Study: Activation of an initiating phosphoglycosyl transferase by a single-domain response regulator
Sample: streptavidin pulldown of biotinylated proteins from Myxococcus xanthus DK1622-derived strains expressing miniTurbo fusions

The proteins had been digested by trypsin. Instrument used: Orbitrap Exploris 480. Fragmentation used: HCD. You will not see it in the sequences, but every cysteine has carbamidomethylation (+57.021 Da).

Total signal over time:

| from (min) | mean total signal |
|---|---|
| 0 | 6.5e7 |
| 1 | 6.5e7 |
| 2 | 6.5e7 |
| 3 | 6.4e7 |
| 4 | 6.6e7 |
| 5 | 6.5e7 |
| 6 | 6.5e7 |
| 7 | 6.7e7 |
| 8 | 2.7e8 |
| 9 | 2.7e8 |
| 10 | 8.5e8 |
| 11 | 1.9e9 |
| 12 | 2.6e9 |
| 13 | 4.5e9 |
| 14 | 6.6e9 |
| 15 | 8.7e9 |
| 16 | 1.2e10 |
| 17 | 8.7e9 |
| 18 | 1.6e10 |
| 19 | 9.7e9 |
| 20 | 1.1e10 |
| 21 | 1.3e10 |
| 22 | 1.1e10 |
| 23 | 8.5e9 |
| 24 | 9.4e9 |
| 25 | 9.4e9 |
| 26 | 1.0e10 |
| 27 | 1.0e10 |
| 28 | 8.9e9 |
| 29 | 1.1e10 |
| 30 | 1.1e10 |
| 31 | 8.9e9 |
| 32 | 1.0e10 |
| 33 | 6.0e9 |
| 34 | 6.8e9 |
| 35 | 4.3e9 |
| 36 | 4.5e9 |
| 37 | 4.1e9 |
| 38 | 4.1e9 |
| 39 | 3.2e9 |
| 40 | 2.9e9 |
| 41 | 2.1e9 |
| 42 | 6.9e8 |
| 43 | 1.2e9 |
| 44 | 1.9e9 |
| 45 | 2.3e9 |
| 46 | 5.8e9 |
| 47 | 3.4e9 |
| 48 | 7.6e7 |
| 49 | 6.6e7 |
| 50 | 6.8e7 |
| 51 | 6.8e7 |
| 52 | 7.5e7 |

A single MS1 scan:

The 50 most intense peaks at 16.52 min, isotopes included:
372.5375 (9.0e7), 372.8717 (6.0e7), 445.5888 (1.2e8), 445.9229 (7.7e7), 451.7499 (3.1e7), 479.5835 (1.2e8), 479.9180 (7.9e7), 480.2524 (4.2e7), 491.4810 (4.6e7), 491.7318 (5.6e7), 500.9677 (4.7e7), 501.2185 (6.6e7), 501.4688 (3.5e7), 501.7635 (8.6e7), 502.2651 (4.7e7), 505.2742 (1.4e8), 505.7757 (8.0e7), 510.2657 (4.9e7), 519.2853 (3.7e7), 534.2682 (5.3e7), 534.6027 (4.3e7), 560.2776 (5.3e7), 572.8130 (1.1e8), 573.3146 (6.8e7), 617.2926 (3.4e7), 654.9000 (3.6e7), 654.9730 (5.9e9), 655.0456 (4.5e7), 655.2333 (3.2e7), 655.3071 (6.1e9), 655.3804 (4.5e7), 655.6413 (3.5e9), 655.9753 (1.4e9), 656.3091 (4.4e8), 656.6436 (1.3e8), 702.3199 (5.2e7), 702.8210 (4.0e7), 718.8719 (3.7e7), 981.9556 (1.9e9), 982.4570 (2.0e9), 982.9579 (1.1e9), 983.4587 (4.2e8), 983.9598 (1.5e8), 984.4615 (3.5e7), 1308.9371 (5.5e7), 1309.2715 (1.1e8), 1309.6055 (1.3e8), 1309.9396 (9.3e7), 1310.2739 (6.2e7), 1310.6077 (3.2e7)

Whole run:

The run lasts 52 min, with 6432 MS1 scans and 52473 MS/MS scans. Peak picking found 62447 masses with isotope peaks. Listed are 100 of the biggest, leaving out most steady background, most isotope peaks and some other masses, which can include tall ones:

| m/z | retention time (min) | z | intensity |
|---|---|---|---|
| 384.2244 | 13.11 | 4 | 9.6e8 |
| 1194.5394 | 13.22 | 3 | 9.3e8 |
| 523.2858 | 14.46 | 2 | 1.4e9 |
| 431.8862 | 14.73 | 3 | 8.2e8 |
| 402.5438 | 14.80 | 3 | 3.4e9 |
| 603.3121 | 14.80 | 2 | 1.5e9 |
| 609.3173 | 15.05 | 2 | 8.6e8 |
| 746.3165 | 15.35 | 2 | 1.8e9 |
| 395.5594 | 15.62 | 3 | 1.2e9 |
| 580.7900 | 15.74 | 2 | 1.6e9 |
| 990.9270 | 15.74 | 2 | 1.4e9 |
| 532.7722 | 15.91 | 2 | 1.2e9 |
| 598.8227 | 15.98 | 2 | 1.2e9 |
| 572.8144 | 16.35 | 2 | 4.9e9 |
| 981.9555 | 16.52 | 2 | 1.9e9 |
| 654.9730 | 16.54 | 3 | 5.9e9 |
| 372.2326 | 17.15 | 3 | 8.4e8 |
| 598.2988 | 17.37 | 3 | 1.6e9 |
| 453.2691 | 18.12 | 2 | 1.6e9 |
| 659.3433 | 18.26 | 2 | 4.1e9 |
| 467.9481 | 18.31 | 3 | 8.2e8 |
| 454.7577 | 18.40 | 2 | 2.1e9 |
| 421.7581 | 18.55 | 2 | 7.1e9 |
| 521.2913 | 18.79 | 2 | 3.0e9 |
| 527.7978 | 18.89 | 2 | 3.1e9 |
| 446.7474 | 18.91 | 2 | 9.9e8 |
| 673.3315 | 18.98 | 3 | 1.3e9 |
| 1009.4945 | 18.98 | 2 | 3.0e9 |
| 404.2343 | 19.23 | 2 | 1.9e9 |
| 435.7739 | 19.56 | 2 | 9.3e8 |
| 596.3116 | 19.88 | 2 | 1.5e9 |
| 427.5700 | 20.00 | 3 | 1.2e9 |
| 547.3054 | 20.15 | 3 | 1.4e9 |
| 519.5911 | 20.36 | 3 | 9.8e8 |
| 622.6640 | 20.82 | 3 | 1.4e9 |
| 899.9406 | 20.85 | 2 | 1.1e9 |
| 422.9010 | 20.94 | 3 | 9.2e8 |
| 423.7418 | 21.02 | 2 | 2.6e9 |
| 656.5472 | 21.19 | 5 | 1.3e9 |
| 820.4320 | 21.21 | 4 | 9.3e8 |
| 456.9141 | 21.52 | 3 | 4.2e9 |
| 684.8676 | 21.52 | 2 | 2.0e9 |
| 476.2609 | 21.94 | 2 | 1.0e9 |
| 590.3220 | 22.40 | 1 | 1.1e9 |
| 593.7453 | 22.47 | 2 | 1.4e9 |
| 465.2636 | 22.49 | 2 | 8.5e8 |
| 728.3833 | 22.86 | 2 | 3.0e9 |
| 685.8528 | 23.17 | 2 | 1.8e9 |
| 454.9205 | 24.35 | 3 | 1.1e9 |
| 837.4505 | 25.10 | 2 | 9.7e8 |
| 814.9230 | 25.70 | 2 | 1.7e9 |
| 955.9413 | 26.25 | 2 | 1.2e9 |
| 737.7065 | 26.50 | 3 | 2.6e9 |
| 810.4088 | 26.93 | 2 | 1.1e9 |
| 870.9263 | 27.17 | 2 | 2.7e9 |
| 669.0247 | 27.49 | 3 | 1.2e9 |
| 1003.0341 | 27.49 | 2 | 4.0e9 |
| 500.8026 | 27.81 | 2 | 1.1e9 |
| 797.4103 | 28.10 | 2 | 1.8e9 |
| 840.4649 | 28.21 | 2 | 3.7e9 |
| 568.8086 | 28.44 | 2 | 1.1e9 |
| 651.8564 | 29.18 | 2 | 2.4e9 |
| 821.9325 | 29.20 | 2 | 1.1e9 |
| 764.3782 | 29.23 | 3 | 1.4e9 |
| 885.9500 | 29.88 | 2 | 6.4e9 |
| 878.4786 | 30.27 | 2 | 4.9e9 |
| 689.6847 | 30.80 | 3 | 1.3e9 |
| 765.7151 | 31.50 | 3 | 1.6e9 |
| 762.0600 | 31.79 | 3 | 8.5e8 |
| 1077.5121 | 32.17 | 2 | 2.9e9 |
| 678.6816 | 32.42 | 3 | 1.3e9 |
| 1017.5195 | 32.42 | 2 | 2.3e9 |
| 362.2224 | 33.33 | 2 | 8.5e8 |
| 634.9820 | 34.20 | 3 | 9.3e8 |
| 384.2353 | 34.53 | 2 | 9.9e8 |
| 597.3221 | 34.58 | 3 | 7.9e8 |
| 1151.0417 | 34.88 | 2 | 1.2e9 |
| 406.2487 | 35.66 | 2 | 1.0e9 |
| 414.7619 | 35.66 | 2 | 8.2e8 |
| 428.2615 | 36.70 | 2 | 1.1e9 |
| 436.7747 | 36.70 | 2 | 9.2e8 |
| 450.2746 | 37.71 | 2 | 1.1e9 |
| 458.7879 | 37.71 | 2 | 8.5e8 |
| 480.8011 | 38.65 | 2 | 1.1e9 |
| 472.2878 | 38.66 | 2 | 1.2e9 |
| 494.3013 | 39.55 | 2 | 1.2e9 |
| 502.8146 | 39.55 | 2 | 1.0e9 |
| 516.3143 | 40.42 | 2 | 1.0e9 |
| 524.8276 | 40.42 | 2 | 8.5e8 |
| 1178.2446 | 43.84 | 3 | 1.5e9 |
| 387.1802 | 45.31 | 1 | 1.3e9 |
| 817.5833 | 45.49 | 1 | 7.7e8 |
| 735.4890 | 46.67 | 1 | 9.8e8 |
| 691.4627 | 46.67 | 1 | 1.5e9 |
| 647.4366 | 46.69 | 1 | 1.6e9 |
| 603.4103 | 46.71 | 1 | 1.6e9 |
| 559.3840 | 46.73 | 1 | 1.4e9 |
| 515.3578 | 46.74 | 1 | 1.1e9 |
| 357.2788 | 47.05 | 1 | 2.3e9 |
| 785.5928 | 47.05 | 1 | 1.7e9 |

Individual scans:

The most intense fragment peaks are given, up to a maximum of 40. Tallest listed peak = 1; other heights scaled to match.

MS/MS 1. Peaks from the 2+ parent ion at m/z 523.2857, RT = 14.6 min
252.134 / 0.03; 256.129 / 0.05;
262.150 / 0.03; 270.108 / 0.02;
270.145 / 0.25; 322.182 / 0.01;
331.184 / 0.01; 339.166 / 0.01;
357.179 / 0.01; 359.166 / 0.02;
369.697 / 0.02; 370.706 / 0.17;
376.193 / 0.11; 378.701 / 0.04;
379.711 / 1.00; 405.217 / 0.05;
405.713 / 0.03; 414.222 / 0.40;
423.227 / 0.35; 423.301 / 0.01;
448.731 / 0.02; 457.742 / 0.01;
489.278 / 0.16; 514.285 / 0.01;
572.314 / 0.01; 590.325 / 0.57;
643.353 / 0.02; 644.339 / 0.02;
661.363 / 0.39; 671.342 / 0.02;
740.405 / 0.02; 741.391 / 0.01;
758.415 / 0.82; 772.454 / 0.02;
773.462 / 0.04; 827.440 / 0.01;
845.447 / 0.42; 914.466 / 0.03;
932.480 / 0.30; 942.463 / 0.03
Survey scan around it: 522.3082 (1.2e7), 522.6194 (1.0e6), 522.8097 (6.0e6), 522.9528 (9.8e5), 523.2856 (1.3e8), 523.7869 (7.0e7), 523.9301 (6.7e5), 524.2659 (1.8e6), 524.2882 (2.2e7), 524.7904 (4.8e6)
Fragment matches: 262.15 = y2; 376.19 = y3; 489.28 = y4; 590.33 = y5; 661.36 = y6; 331.18 = y6(2+); 758.42 = y7; 379.71 = y7(2+); 845.45 = y8; 423.23 = y8(2+); 932.48 = y9; 359.17 = y3-NH3; 572.31 = y5-H2O; 643.35 = y6-H2O; 644.34 = y6-NH3; 322.18 = y6-H2O(2+); 740.41 = y7-H2O; 741.39 = y7-NH3; 370.71 = y7-H2O(2+); 827.44 = y8-H2O; 414.22 = y8-H2O(2+); 914.47 = y9-H2O; 457.74 = y9-H2O(2+); 270.15 = b3-H2O; 514.29 = p-H2O(2+); 256.13 = internal-SPA; 357.18 = internal-SPAT
Peptide call: LSSPATLNSR
Confidence: 99%
Alternatives: none
Source protein: Trypsin (P00761, Sus scrofa), a common contaminant

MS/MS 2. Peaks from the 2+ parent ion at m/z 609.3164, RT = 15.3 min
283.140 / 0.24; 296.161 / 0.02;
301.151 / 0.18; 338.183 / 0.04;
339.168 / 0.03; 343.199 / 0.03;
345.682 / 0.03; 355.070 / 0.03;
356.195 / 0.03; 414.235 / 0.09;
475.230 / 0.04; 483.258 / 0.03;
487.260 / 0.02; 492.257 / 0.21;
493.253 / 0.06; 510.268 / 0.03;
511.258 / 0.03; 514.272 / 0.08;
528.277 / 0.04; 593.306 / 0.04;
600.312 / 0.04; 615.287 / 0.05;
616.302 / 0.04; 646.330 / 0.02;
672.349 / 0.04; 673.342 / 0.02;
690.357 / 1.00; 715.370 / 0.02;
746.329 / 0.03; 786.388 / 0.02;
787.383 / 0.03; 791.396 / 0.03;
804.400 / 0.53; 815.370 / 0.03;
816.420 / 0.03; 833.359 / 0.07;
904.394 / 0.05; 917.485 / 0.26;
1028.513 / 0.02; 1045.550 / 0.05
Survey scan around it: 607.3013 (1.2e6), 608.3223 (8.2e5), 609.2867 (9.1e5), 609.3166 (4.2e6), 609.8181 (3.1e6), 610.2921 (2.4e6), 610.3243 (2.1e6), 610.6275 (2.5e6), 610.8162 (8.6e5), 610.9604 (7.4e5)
Fragment matches: 338.18 = y2; 492.26 = y4; 593.31 = y5; 690.36 = y6; 345.68 = y6(2+); 804.40 = y7; 917.49 = y8; 1045.55 = y9; 301.15 = b3; 414.24 = b4; 528.28 = b5; 475.23 = y4-NH3; 672.35 = y6-H2O; 786.39 = y7-H2O; 1028.51 = y9-NH3; 514.27 = y9-H2O(2+); 283.14 = b3-H2O; 510.27 = b5-H2O; 600.31 = p-H2O(2+); 296.16 = internal-PTP; 343.20 = internal-TQL; 356.20 = internal-QLN
Peptide call: ATQLNPTPGYR
Confidence: 99%
Alternatives: none
Source protein: Tetratricopeptide repeat protein (MXAN_3218, Q1D7F6)
Probable second peptide in the scan: EALASMGGNPDR, charge 2, m/z 609.28; its peaks: 615.29 = y6; 746.33 = y7; 833.36 = y8; 904.39 = y9

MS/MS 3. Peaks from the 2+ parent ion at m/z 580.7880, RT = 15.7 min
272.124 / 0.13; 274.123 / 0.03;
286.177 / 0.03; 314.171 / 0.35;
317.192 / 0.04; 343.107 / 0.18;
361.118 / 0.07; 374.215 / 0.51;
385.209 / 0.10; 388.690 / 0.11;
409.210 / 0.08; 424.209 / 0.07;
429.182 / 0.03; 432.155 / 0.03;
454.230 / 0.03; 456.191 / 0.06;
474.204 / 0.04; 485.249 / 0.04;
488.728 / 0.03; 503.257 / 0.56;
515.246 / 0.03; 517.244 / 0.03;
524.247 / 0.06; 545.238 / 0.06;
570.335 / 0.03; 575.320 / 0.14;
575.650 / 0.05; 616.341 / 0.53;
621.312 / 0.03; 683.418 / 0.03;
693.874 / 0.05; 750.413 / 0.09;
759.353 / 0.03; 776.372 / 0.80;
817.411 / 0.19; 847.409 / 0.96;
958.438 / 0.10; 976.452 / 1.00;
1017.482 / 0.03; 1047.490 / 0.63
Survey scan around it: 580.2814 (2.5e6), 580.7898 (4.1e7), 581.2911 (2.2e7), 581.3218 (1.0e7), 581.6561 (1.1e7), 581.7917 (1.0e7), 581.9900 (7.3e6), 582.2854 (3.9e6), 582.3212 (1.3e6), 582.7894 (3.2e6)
Fragment matches: 317.19 = y3; 374.22 = y4; 503.26 = y5; 616.34 = y6; 776.37 = y7; 388.69 = y7(2+); 847.41 = y8; 424.21 = y8(2+); 976.45 = y9; 488.73 = y9(2+); 1047.49 = y10; 524.25 = y10(2+); 314.17 = b3; 385.21 = b4; 545.24 = b5; 485.25 = y5-H2O; 759.35 = y7-NH3; 958.44 = y9-H2O; 515.25 = y10-H2O(2+); 286.18 = a3; 517.24 = a5; 272.12 = internal-AEA; 274.12 = internal-CL; 343.11 = internal-EAC-H2O; 361.12 = internal-EAC; 432.16 = internal-AEAC; 474.20 = internal-EACL
Peptide call: IAEACLEGAAR
Confidence: 99%
Alternatives: none
Source protein: Small ribosomal subunit protein uS2 (rpsB, Q1D1H9)

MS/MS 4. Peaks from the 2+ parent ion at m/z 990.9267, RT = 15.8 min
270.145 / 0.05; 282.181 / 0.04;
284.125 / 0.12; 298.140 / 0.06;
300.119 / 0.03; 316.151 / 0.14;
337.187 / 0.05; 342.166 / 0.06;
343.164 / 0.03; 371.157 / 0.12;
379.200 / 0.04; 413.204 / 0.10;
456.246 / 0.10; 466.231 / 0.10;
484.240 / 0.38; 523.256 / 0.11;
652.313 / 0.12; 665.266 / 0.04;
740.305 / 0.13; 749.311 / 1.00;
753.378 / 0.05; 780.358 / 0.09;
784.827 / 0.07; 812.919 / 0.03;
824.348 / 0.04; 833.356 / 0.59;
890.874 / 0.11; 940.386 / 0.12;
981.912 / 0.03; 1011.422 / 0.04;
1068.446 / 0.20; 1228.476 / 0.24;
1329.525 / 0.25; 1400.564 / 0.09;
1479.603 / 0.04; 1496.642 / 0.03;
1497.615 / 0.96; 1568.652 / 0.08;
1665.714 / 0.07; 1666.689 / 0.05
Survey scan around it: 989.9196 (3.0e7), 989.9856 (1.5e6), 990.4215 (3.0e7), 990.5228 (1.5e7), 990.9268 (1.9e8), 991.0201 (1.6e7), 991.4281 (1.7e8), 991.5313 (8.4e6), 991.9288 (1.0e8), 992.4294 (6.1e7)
Fragment matches: 379.20 = y3; 466.23 = y4; 523.26 = y5; 780.36 = y8; 940.39 = y9; 1011.42 = y10; 1068.45 = y11; 1228.48 = y12; 1329.53 = y13; 665.27 = y13(2+); 1400.56 = y14; 1497.62 = y15; 749.31 = y15(2+); 1568.65 = y16; 784.83 = y16(2+); 1665.71 = y17; 833.36 = y17(2+); 890.87 = y18(2+); 316.15 = b3; 413.20 = b4; 484.24 = b5; 753.38 = b8; 1479.60 = y15-H2O; 740.31 = y15-H2O(2+); 824.35 = y17-H2O(2+); 298.14 = b3-H2O; 456.25 = a5; 270.15 = internal-PAT; 284.13 = internal-DPA; 300.12 = internal-SDP; 337.19 = internal-PAPA; 371.16 = internal-SDPA
Peptide call: ISDPAPATCGACGAEGSMTK
Confidence: 99%
Alternatives: none
Source protein: Regulatory protein, FmdB family (MXAN_3699, Q1D637)

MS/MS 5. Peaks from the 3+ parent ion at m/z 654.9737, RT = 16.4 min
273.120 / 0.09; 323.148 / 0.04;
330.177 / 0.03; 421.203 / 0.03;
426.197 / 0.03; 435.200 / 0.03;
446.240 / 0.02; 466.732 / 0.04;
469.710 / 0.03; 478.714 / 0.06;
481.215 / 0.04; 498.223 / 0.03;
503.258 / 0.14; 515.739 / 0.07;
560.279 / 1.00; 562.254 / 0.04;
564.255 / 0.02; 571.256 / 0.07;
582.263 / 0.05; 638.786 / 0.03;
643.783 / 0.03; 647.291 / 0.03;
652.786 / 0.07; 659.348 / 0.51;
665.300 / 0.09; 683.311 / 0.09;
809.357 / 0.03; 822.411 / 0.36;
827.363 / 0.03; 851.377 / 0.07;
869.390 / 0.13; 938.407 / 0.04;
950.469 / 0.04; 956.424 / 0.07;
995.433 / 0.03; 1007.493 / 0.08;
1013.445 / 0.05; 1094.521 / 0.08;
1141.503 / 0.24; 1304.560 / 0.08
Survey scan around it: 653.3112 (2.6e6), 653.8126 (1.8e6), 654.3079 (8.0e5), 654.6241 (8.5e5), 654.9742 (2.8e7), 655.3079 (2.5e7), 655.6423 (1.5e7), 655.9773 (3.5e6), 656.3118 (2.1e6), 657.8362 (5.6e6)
Fragment matches: 446.24 = y4; 503.26 = y5; 560.28 = y6; 659.35 = y7; 330.18 = y7(2+); 822.41 = y8; 950.47 = y9; 1007.49 = y10; 1094.52 = y11; 323.15 = b3; 481.22 = b5; 582.26 = b6; 683.31 = b7; 869.39 = b8; 435.20 = b8(2+); 956.42 = b9; 478.71 = b9(2+); 1013.45 = b10; 1141.50 = b11; 571.26 = b11(2+); 1304.56 = b12; 652.79 = b12(2+); 466.73 = y9-H2O(2+); 564.26 = b6-H2O; 665.30 = b7-H2O; 851.38 = b8-H2O; 426.20 = b8-H2O(2+); 938.41 = b9-H2O; 469.71 = b9-H2O(2+); 995.43 = b10-H2O; 498.22 = b10-H2O(2+); 562.25 = b11-H2O(2+); 643.78 = b12-H2O(2+); 273.12 = internal-SGQ
Peptide call: NAHSATTWSGQYVGGAEAR
Confidence: 99%
Alternatives: none
Source protein: Streptavidin (P22629, Streptomyces avidinii), a common contaminant

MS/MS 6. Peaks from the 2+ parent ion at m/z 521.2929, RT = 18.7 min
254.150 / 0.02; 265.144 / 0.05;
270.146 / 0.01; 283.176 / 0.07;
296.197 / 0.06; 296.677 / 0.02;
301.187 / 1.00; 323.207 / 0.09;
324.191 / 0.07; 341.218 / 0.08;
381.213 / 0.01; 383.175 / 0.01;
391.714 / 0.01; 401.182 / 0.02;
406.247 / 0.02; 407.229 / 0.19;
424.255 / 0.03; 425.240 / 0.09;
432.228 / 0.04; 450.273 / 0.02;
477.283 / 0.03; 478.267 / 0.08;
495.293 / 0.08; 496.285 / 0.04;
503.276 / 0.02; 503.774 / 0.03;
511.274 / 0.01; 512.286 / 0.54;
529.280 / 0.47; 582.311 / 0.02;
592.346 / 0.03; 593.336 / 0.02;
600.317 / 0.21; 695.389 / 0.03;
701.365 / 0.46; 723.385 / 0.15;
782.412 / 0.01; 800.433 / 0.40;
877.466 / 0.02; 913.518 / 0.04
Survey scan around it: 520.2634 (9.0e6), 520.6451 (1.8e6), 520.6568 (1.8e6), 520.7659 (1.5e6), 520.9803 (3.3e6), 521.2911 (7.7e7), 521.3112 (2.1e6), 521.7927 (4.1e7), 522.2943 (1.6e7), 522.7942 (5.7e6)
Fragment matches: 301.19 = y3; 432.23 = y4; 529.28 = y5; 265.14 = y5(2+); 600.32 = y6; 701.37 = y7; 800.43 = y8; 913.52 = y9; 341.22 = b3; 283.18 = y3-H2O; 391.71 = y8-H2O(2+); 323.21 = b3-H2O; 324.19 = b3-NH3; 424.26 = b4-H2O; 425.24 = b4-NH3; 495.29 = b5-H2O; 592.35 = b6-H2O; 723.39 = b7-H2O; 877.47 = b9-H2O; 512.29 = p-H2O(2+); 270.15 = internal-TAP; 383.18 = internal-PMPG
Peptide call: QLVTAPMPGK
Confidence: 99%
Alternatives: none
Source protein: Biotin/lipoic acid binding domain protein (MXAN_1110, Q1DDA3)

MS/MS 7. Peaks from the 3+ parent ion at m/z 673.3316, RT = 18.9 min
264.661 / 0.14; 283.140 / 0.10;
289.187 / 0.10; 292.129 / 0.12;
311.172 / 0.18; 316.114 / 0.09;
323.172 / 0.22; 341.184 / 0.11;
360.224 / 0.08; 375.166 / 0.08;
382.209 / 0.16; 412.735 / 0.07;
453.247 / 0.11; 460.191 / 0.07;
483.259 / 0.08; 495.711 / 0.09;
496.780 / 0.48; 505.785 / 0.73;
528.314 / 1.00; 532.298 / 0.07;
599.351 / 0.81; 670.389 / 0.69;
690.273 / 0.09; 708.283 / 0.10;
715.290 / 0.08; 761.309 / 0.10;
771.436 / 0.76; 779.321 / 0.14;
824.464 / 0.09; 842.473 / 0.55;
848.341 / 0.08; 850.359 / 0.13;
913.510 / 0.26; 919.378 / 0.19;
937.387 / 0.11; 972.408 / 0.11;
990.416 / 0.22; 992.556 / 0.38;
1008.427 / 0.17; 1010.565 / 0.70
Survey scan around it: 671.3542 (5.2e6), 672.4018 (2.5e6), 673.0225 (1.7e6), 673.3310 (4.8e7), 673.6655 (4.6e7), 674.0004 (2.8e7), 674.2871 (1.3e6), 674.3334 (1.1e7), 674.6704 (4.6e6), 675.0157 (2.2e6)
Fragment matches: 289.19 = y3; 360.22 = y4; 528.31 = y6; 264.66 = y6(2+); 599.35 = y7; 670.39 = y8; 771.44 = y9; 842.47 = y10; 913.51 = y11; 1010.57 = y12; 505.79 = y12(2+); 292.13 = b3; 708.28 = b7; 779.32 = b8; 850.36 = b9; 937.39 = b10; 1008.43 = b11; 824.46 = y10-H2O; 412.74 = y10-H2O(2+); 992.56 = y12-H2O; 496.78 = y12-H2O(2+); 532.30 = y13-H2O(2+); 375.17 = b4-H2O; 690.27 = b7-H2O; 761.31 = b8-H2O; 919.38 = b10-H2O; 990.42 = b11-H2O; 311.17 = internal-APAA; 316.11 = internal-DEA; 341.18 = internal-PAAT; 382.21 = internal-PAAAA; 483.26 = internal-PAATAA
Peptide call: GFSTDEAAASAPAATAAPAAAAK
Confidence: 99%
Alternatives: none
Source protein: Uncharacterized protein (MXAN_2454, Q1D9J9)

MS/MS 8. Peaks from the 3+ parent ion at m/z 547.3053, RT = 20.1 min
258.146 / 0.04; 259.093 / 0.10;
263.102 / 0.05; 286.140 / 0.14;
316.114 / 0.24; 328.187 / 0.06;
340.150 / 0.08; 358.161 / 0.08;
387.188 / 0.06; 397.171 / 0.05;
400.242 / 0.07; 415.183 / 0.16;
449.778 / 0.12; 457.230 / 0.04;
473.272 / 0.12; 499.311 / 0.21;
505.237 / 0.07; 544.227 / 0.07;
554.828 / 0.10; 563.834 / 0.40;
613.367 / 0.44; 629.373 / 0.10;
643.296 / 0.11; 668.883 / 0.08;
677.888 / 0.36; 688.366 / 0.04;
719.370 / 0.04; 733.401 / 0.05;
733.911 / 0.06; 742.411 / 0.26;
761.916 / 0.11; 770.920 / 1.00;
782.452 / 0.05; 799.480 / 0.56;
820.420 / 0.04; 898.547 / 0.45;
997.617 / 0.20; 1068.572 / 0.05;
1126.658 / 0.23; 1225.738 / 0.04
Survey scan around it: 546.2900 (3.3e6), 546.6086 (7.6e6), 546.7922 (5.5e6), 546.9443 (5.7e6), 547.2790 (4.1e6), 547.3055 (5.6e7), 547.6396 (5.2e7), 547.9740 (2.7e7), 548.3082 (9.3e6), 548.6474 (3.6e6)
Fragment matches: 473.27 = y4; 629.37 = y5; 799.48 = y7; 400.24 = y7(2+); 898.55 = y8; 449.78 = y8(2+); 997.62 = y9; 499.31 = y9(2+); 1126.66 = y10; 563.83 = y10(2+); 1225.74 = y11; 613.37 = y11(2+); 677.89 = y12(2+); 742.41 = y13(2+); 770.92 = y14(2+); 286.14 = b3; 415.18 = b4; 643.30 = b6; 782.45 = y7-NH3; 554.83 = y10-H2O(2+); 668.88 = y12-H2O(2+); 733.40 = y13-H2O(2+); 761.92 = y14-H2O(2+); 397.17 = b4-H2O; 258.15 = a3; 387.19 = a4; 259.09 = internal-EE; 316.11 = internal-GEE; 328.19 = internal-VEV; 340.15 = internal-EEV-H2O; 358.16 = internal-EEV; 457.23 = internal-EVEV
Peptide call: VGEEVEVVGLRPTQK
Confidence: 99%
Alternatives: none
Source protein: Elongation factor Tu 1 (tuf1, Q1D7V1) (or a close relative)

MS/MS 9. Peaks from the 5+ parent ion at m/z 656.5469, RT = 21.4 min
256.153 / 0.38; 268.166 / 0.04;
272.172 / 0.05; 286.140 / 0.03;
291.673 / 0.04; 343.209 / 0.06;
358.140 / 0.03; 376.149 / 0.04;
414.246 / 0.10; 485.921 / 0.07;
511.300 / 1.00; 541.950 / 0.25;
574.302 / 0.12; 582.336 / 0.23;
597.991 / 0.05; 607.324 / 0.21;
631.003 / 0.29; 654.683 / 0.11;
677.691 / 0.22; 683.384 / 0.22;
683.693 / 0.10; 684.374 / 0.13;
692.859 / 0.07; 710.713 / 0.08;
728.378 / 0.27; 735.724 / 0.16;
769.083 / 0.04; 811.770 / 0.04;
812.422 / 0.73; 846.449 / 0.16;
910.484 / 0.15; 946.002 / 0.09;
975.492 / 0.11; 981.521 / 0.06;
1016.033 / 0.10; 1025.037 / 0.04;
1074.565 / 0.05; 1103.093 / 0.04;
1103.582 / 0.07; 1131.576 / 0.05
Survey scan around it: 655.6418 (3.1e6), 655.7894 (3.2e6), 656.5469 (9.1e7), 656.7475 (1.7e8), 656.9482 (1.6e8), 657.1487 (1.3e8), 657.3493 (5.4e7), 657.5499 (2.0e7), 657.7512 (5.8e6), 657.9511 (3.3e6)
Fragment matches: 272.17 = y2; 343.21 = y3; 414.25 = y4; 511.30 = y5; 256.15 = y5(2+); 582.34 = y6; 291.67 = y6(2+); 683.38 = y7; 846.45 = y8; 975.49 = y9; 1074.57 = y10; 1131.58 = y11; 692.86 = b13(2+); 728.38 = b14(2+); 485.92 = b14(3+); 812.42 = b16(2+); 541.95 = b16(3+); 574.30 = b17(3+); 910.48 = b18(2+); 607.32 = b18(3+); 946.00 = b19(2+); 631.00 = b19(3+); 981.52 = b20(2+); 654.68 = b20(3+); 1025.04 = b21(2+); 683.69 = b21(3+); 735.72 = b23(3+); 1016.03 = b21-H2O(2+); 268.17 = internal-APV; 286.14 = internal-GVE
Peptide call: RGQGPETTIVHHAAPAPVAASVGVEYTAPAAPR
Confidence: 99%
Alternatives: none
Source protein: Biotin carboxyl carrier protein of acetyl-CoA carboxylase (accB, Q1D0B8)

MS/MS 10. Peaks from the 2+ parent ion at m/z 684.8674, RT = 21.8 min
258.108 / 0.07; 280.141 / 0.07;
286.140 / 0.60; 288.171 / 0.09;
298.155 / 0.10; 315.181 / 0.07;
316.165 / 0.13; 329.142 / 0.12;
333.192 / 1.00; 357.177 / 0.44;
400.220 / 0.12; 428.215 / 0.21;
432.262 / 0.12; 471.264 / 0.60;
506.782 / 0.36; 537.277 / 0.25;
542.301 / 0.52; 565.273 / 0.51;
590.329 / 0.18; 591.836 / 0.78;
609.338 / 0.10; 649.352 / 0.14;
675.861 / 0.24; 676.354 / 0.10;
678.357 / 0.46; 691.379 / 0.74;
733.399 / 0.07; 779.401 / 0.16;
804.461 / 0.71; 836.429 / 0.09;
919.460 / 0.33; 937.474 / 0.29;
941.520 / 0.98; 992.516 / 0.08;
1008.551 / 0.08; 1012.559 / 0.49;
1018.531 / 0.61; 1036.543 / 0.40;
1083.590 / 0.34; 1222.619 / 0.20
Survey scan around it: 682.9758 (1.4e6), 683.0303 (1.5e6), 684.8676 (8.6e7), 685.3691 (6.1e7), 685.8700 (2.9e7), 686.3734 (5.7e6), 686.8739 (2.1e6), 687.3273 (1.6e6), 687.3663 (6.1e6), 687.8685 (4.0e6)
Fragment matches: 333.19 = y2; 432.26 = y3; 590.33 = y5; 691.38 = y6; 804.46 = y7; 941.52 = y8; 471.26 = y8(2+); 1012.56 = y9; 506.78 = y9(2+); 1083.59 = y10; 542.30 = y10(2+); 591.84 = y11(2+); 649.35 = y12(2+); 286.14 = b3; 357.18 = b4; 428.22 = b5; 565.27 = b6; 678.36 = b7; 779.40 = b8; 836.43 = b9; 937.47 = b10; 1036.54 = b11; 1222.62 = b12; 315.18 = y2-H2O; 316.17 = y2-NH3; 919.46 = b10-H2O; 1018.53 = b11-H2O; 400.22 = a5; 537.28 = a6; 1008.55 = a11; 675.86 = p-H2O(2+); 676.35 = p-NH3(2+); 280.14 = internal-AAH
Peptide call: ADVAAHITGTVWK
Confidence: 99%
Alternatives: none
Source protein: Biotin/lipoic acid binding domain protein (MXAN_5594, Q1D0U0)

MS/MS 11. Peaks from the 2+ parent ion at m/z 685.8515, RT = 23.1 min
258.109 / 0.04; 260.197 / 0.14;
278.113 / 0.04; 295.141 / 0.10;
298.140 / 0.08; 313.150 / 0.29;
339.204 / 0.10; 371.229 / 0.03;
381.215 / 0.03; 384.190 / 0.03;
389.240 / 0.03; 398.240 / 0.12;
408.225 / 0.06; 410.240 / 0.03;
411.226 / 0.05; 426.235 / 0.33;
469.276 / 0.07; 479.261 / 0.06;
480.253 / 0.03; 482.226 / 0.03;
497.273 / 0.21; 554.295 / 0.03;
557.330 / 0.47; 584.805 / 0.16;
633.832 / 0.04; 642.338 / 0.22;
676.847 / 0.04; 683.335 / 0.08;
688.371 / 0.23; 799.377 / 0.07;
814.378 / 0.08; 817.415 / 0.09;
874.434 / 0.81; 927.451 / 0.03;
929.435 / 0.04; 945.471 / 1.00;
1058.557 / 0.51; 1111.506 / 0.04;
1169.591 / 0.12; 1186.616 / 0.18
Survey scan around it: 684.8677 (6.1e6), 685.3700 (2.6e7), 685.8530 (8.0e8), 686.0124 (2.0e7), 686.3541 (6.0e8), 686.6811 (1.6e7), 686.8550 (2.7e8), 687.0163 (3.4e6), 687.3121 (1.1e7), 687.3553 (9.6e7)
Fragment matches: 260.20 = y2; 389.24 = y3; 557.33 = y5; 688.37 = y6; 817.42 = y7; 874.43 = y8; 945.47 = y9; 1058.56 = y10; 1186.62 = y11; 642.34 = y12(2+); 313.15 = b3; 426.24 = b4; 497.27 = b5; 554.30 = b6; 683.34 = b7; 814.38 = b8; 1111.51 = b11; 371.23 = y3-H2O; 1169.59 = y11-NH3; 584.81 = y11-H2O(2+); 295.14 = b3-H2O; 408.23 = b4-H2O; 479.26 = b5-H2O; 398.24 = a4; 469.28 = a5; 676.85 = p-H2O(2+); 258.11 = internal-AGE; 298.14 = internal-PAE; 339.20 = internal-PQL; 410.24 = internal-PQLA; 411.23 = internal-PAEL
Peptide call: SPQLAGEMPAELK
Confidence: 99%
Alternatives: none
Source protein: Phosphoribosyl transferase domain protein (MXAN_1075, Q1DDD8)

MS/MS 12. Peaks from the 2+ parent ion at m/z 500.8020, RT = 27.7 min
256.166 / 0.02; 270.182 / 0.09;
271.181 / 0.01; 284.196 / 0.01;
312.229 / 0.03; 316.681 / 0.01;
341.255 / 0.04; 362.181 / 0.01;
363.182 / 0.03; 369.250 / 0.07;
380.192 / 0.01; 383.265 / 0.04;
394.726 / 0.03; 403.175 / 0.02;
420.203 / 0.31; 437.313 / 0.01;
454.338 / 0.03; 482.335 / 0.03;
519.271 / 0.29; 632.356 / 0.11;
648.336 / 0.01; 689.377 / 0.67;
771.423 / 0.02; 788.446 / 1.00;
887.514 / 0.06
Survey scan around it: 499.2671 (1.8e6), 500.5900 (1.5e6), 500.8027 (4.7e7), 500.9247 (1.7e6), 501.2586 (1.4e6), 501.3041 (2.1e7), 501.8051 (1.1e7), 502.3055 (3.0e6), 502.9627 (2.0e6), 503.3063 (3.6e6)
Fragment matches: 363.18 = y3; 420.20 = y4; 519.27 = y5; 632.36 = y6; 316.68 = y6(2+); 689.38 = y7; 788.45 = y8; 394.73 = y8(2+); 887.51 = y9; 312.23 = b3; 369.25 = b4; 482.34 = b5; 403.18 = y4-NH3; 771.42 = y8-NH3; 341.26 = a4; 454.34 = a5; 256.17 = internal-VVG; 270.18 = internal-VGL
Peptide call: LVVGLVGMGR
Confidence: 99%
Alternatives: none
Source protein: Antifreeze protein (MXAN_5582, Q1D0V2)

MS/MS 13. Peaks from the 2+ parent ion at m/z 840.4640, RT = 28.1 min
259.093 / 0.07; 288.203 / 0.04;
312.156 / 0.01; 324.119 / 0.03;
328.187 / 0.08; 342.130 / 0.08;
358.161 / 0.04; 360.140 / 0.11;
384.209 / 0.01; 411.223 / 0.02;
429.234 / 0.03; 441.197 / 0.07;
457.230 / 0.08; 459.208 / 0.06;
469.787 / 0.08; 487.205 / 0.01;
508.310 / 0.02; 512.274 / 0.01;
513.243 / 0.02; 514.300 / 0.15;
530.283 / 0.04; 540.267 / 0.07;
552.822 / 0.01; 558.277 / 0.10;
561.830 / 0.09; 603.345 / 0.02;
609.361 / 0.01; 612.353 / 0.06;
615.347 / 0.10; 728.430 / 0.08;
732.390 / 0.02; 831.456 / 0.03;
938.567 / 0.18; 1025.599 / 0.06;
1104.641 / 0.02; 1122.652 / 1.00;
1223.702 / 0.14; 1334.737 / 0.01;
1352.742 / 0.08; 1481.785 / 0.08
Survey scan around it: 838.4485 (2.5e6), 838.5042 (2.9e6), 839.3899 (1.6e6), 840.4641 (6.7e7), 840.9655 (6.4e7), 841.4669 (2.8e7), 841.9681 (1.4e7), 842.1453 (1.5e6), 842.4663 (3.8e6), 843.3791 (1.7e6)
Fragment matches: 288.20 = y2; 514.30 = y4; 615.35 = y5; 728.43 = y6; 938.57 = y8; 469.79 = y8(2+); 1025.60 = y9; 1122.65 = y10; 561.83 = y10(2+); 1223.70 = y11; 612.35 = y11(2+); 1352.74 = y12; 1481.79 = y13; 328.19 = b3; 457.23 = b4; 558.28 = b5; 1104.64 = y10-H2O; 552.82 = y10-H2O(2+); 603.35 = y11-H2O(2+); 1334.74 = y12-H2O; 732.39 = y13-H2O(2+); 540.27 = b5-H2O; 429.23 = a4; 530.28 = a5; 831.46 = p-H2O(2+); 259.09 = internal-EE; 342.13 = internal-EET-H2O; 358.16 = internal-VEE; 360.14 = internal-EET; 459.21 = internal-VEET; 508.31 = internal-PSPIL; 609.36 = internal-PSPILT
Peptide call: VVEETPSPILTPELR
Confidence: 99%
Alternatives: none
Source protein: Propionyl-CoA carboxylase, alpha subunit (pccA, Q1DDA2)

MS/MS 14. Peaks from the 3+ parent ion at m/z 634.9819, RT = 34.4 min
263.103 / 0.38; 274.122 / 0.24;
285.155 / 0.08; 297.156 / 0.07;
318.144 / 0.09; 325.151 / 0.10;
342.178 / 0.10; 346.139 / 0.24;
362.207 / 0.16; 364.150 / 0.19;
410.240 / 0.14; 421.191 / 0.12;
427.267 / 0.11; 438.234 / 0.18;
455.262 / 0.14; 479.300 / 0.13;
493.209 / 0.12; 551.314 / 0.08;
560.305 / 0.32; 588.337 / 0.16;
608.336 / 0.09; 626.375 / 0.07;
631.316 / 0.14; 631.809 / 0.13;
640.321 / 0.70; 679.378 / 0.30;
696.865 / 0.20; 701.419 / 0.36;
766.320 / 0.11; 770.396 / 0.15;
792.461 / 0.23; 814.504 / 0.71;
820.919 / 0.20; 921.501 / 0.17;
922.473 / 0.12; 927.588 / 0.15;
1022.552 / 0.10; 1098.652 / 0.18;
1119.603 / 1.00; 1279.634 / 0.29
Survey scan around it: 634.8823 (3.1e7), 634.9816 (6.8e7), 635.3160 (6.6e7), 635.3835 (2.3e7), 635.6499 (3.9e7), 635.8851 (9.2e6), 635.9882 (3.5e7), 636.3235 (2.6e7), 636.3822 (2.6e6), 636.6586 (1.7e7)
Fragment matches: 479.30 = y4; 608.34 = y5; 679.38 = y6; 792.46 = y7; 921.50 = y8; 1022.55 = y9; 1119.60 = y10; 560.31 = y10(2+); 1279.63 = y11; 640.32 = y11(2+); 696.87 = y12(2+); 770.40 = y13(2+); 820.92 = y14(2+); 263.10 = b2; 364.15 = b3; 631.32 = y11-H2O(2+); 631.81 = y11-NH3(2+); 346.14 = b3-H2O; 493.21 = b4-H2O; 766.32 = b6-H2O; 274.12 = internal-IC; 362.21 = internal-TFI; 421.19 = internal-FIC
Peptide call: DFTFICPTEIAEFGKK
Confidence: 99%
Alternatives: none
Source protein: Alkyl hydroperoxide reductase C (ahpC, Q1DC07)
Probable second peptide in the scan: GLGNILLEQALK, charge 2, m/z 634.88; its peaks: 342.18 = b4; 455.26 = b5; 588.34 = y5; 701.42 = y6; 814.50 = y7; 927.59 = y8; 1098.65 = y10

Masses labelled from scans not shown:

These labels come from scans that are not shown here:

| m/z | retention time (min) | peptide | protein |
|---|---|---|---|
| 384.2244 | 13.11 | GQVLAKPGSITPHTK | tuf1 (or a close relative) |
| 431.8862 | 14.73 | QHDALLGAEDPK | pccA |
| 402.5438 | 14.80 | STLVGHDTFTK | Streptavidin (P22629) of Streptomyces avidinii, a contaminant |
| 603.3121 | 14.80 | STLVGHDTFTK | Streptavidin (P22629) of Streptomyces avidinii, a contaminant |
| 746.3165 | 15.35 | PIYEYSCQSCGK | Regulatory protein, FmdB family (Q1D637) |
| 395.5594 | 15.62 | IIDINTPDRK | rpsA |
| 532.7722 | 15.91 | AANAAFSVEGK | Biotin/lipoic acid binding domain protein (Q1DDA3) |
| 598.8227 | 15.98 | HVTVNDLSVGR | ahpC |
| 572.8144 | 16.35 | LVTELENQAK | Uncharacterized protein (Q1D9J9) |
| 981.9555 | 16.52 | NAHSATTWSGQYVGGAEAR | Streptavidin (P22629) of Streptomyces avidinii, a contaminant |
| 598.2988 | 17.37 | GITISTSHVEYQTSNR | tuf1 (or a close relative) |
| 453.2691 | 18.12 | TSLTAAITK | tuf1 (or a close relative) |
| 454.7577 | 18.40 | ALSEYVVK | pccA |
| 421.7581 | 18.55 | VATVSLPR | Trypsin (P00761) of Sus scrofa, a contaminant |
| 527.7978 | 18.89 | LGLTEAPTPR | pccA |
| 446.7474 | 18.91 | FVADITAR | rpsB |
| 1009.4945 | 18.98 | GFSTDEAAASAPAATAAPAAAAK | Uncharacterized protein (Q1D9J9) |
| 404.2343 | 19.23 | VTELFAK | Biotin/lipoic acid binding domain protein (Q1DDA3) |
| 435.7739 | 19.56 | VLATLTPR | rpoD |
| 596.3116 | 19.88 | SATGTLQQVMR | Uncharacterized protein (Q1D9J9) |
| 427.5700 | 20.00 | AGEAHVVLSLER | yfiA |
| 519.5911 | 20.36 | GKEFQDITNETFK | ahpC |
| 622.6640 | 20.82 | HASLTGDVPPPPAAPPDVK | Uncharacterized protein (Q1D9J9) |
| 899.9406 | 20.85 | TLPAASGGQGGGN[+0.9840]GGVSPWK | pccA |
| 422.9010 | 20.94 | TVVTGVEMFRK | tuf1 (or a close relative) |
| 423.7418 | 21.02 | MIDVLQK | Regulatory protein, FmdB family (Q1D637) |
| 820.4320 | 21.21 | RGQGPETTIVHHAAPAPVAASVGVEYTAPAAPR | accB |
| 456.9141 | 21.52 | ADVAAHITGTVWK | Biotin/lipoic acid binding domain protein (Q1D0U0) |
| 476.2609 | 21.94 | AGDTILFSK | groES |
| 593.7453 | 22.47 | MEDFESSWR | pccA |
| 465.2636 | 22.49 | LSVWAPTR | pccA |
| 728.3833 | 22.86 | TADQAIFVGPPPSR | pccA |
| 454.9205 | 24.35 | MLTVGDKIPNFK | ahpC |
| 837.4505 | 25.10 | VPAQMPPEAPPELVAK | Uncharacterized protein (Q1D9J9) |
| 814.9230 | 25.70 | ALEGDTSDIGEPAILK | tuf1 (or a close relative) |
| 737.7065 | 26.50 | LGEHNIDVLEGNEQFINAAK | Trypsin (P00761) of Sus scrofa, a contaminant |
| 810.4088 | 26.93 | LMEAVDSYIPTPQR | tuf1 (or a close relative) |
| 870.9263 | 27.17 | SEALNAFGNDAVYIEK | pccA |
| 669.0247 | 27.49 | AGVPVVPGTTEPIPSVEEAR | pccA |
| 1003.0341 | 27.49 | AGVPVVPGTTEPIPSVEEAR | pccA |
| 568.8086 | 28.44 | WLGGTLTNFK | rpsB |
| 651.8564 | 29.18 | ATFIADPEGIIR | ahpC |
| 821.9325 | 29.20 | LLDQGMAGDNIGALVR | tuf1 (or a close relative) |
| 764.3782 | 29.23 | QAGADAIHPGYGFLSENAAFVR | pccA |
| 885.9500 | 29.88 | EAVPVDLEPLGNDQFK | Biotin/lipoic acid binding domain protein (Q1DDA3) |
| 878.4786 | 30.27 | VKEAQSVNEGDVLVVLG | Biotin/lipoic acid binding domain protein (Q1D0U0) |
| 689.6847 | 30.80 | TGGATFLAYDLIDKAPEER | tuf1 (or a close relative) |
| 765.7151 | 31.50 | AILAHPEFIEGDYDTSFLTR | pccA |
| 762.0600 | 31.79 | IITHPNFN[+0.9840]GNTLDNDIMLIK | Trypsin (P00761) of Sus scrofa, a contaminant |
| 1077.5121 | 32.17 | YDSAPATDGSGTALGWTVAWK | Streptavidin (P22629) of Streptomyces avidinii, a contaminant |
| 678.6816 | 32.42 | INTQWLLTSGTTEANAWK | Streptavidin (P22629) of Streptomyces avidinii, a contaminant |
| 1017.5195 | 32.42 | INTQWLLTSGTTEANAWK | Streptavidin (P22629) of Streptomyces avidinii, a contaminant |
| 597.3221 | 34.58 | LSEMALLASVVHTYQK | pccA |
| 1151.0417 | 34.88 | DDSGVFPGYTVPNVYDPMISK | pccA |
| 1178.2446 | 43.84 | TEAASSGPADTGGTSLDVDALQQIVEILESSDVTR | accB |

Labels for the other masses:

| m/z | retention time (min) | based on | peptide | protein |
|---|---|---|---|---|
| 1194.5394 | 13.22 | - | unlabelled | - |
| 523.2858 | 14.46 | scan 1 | LSSPATLNSR | Trypsin (P00761) of Sus scrofa, a contaminant |
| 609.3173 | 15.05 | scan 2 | ATQLNPTPGYR | Tetratricopeptide repeat protein (Q1D7F6) |
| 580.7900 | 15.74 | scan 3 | IAEACLEGAAR | rpsB |
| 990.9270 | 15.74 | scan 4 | ISDPAPATCGACGAEGSMTK | Regulatory protein, FmdB family (Q1D637) |
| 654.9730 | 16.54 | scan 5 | NAHSATTWSGQYVGGAEAR | Streptavidin (P22629) of Streptomyces avidinii, a contaminant |
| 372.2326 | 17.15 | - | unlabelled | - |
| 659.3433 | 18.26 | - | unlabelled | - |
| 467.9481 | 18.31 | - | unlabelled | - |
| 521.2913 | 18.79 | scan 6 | QLVTAPMPGK | Biotin/lipoic acid binding domain protein (Q1DDA3) |
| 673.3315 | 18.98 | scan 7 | GFSTDEAAASAPAATAAPAAAAK | Uncharacterized protein (Q1D9J9) |
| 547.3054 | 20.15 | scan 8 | VGEEVEVVGLRPTQK | tuf1 (or a close relative) |
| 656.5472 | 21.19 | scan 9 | RGQGPETTIVHHAAPAPVAASVGVEYTAPAAPR | accB |
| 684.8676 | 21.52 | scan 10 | ADVAAHITGTVWK | Biotin/lipoic acid binding domain protein (Q1D0U0) |
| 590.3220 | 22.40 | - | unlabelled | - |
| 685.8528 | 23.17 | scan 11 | SPQLAGEMPAELK | Phosphoribosyl transferase domain protein (Q1DDD8) |
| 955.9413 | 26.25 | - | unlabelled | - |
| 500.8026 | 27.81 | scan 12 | LVVGLVGMGR | Antifreeze protein (Q1D0V2) |
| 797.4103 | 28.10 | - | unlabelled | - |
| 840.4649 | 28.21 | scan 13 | VVEETPSPILTPELR | pccA |
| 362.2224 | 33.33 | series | probably an ethoxylated polymer, one of a series 44.026 Da apart in neutral mass | - |
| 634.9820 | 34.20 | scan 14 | DFTFICPTEIAEFGKK | ahpC |
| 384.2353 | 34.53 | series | probably an ethoxylated polymer, one of a series 44.026 Da apart in neutral mass | - |
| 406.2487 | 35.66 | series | probably an ethoxylated polymer, one of a series 44.026 Da apart in neutral mass | - |
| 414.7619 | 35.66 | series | probably an ethoxylated polymer, one of a series 44.026 Da apart in neutral mass | - |
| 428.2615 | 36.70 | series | probably an ethoxylated polymer, one of a series 44.026 Da apart in neutral mass | - |
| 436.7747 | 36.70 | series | probably an ethoxylated polymer, one of a series 44.026 Da apart in neutral mass | - |
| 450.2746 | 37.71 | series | probably an ethoxylated polymer, one of a series 44.026 Da apart in neutral mass | - |
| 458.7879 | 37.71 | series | probably an ethoxylated polymer, one of a series 44.026 Da apart in neutral mass | - |
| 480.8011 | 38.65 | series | probably an ethoxylated polymer, one of a series 44.026 Da apart in neutral mass | - |
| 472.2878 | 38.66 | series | probably an ethoxylated polymer, one of a series 44.026 Da apart in neutral mass | - |
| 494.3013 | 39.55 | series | probably an ethoxylated polymer, one of a series 44.026 Da apart in neutral mass | - |
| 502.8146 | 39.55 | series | probably an ethoxylated polymer, one of a series 44.026 Da apart in neutral mass | - |
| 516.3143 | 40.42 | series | probably an ethoxylated polymer, one of a series 44.026 Da apart in neutral mass | - |
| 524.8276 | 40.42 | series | probably an ethoxylated polymer, one of a series 44.026 Da apart in neutral mass | - |
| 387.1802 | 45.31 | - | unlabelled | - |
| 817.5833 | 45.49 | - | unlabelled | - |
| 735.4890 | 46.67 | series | probably an ethoxylated polymer, one of a series 44.026 Da apart in neutral mass | - |
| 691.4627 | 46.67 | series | probably an ethoxylated polymer, one of a series 44.026 Da apart in neutral mass | - |
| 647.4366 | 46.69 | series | probably an ethoxylated polymer, one of a series 44.026 Da apart in neutral mass | - |
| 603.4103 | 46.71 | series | probably an ethoxylated polymer, one of a series 44.026 Da apart in neutral mass | - |
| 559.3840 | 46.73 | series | probably an ethoxylated polymer, one of a series 44.026 Da apart in neutral mass | - |
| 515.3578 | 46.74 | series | probably an ethoxylated polymer, one of a series 44.026 Da apart in neutral mass | - |
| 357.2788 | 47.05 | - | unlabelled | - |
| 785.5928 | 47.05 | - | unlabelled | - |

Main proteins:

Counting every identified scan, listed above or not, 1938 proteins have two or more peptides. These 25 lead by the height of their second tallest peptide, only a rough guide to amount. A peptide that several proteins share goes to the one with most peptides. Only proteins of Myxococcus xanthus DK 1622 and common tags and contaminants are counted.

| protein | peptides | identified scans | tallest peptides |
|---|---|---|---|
| Biotin/lipoic acid binding domain protein (MXAN_5594, Q1D0U0) | 9 | 110 | 4.9e9 4.2e9 5.4e8 |
| Propionyl-CoA carboxylase, alpha subunit (pccA, Q1DDA2) | 123 | 418 | 4.0e9 3.7e9 3.2e9 |
| Streptavidin (P22629, Streptomyces avidinii), a common contaminant | 40 | 181 | 5.9e9 3.4e9 2.9e9 |
| Uncharacterized protein (MXAN_2454, Q1D9J9) | 53 | 166 | 4.9e9 3.0e9 1.5e9 |
| Biotin/lipoic acid binding domain protein (MXAN_1110, Q1DDA3) | 19 | 63 | 6.4e9 3.0e9 1.9e9 |
| Trypsin (P00761, Sus scrofa), a common contaminant | 32 | 84 | 7.1e9 2.6e9 1.4e9 |
| Regulatory protein, FmdB family (MXAN_3699, Q1D637) | 9 | 52 | 2.6e9 1.8e9 1.4e9 |
| Elongation factor Tu 1 (tuf1, Q1D7V1) | 92 | 327 | 1.7e9 1.6e9 1.6e9 |
| Biotin carboxyl carrier protein of acetyl-CoA carboxylase (accB, Q1D0B8) | 36 | 126 | 1.5e9 1.3e9 6.8e8 |
| Alkyl hydroperoxide reductase C (ahpC, Q1DC07) | 41 | 110 | 2.4e9 1.2e9 1.1e9 |
| Small ribosomal subunit protein uS2 (rpsB, Q1D1H9) | 27 | 62 | 1.6e9 1.1e9 9.9e8 |
| Ribosome hibernation promoting factor (yfiA, Q1DDE8) | 23 | 55 | 1.2e9 7.6e8 6.7e8 |
| Tetratricopeptide repeat protein (MXAN_3218, Q1D7F6) | 38 | 95 | 8.6e8 7.5e8 6.7e8 |
| Small ribosomal subunit protein bS1 (rpsA, Q1D5U8) | 62 | 166 | 1.2e9 6.4e8 5.9e8 |
| Protein phosphatase/cyclic nucleotide-binding domain protein (MXAN_4398, Q1D452) | 35 | 76 | 6.7e8 6.3e8 4.0e8 |
| Aconitate hydratase (acnA, Q1DCK3) | 87 | 227 | 6.2e8 5.7e8 5.3e8 |
| Phosphoribosyl transferase domain protein (MXAN_1075, Q1DDD8) | 45 | 116 | 1.8e9 5.7e8 2.3e8 |
| Antifreeze protein (MXAN_5582, Q1D0V2) | 47 | 120 | 1.1e9 5.2e8 5.1e8 |
| histidine kinase (MXAN_0612, Q1DEP3) | 60 | 141 | 5.7e8 5.1e8 4.3e8 |
| Acetyl-coenzyme A synthetase (acsA, Q1D984) | 68 | 128 | 5.2e8 5.1e8 3.7e8 |
| Acetyltransferase component of pyruvate dehydrogenase complex (pdhC, Q1D8Y6) | 43 | 136 | 6.3e8 5.0e8 4.5e8 |
| Phosphoglucosamine mutase (glmM, Q1D498) | 36 | 84 | 5.4e8 4.9e8 3.5e8 |
| PspA/IM30 family protein (MXAN_5703, Q1D0I2) | 29 | 64 | 5.0e8 4.9e8 3.1e8 |
| Dihydrolipoyllysine-residue succinyltransferase component of 2-oxoglutarate dehydrogenase complex (sucB, Q1CZK2) | 43 | 93 | 7.3e8 4.8e8 4.5e8 |
| Uncharacterized protein (MXAN_2457, Q1D9J3) | 15 | 39 | 7.5e8 4.8e8 4.5e8 |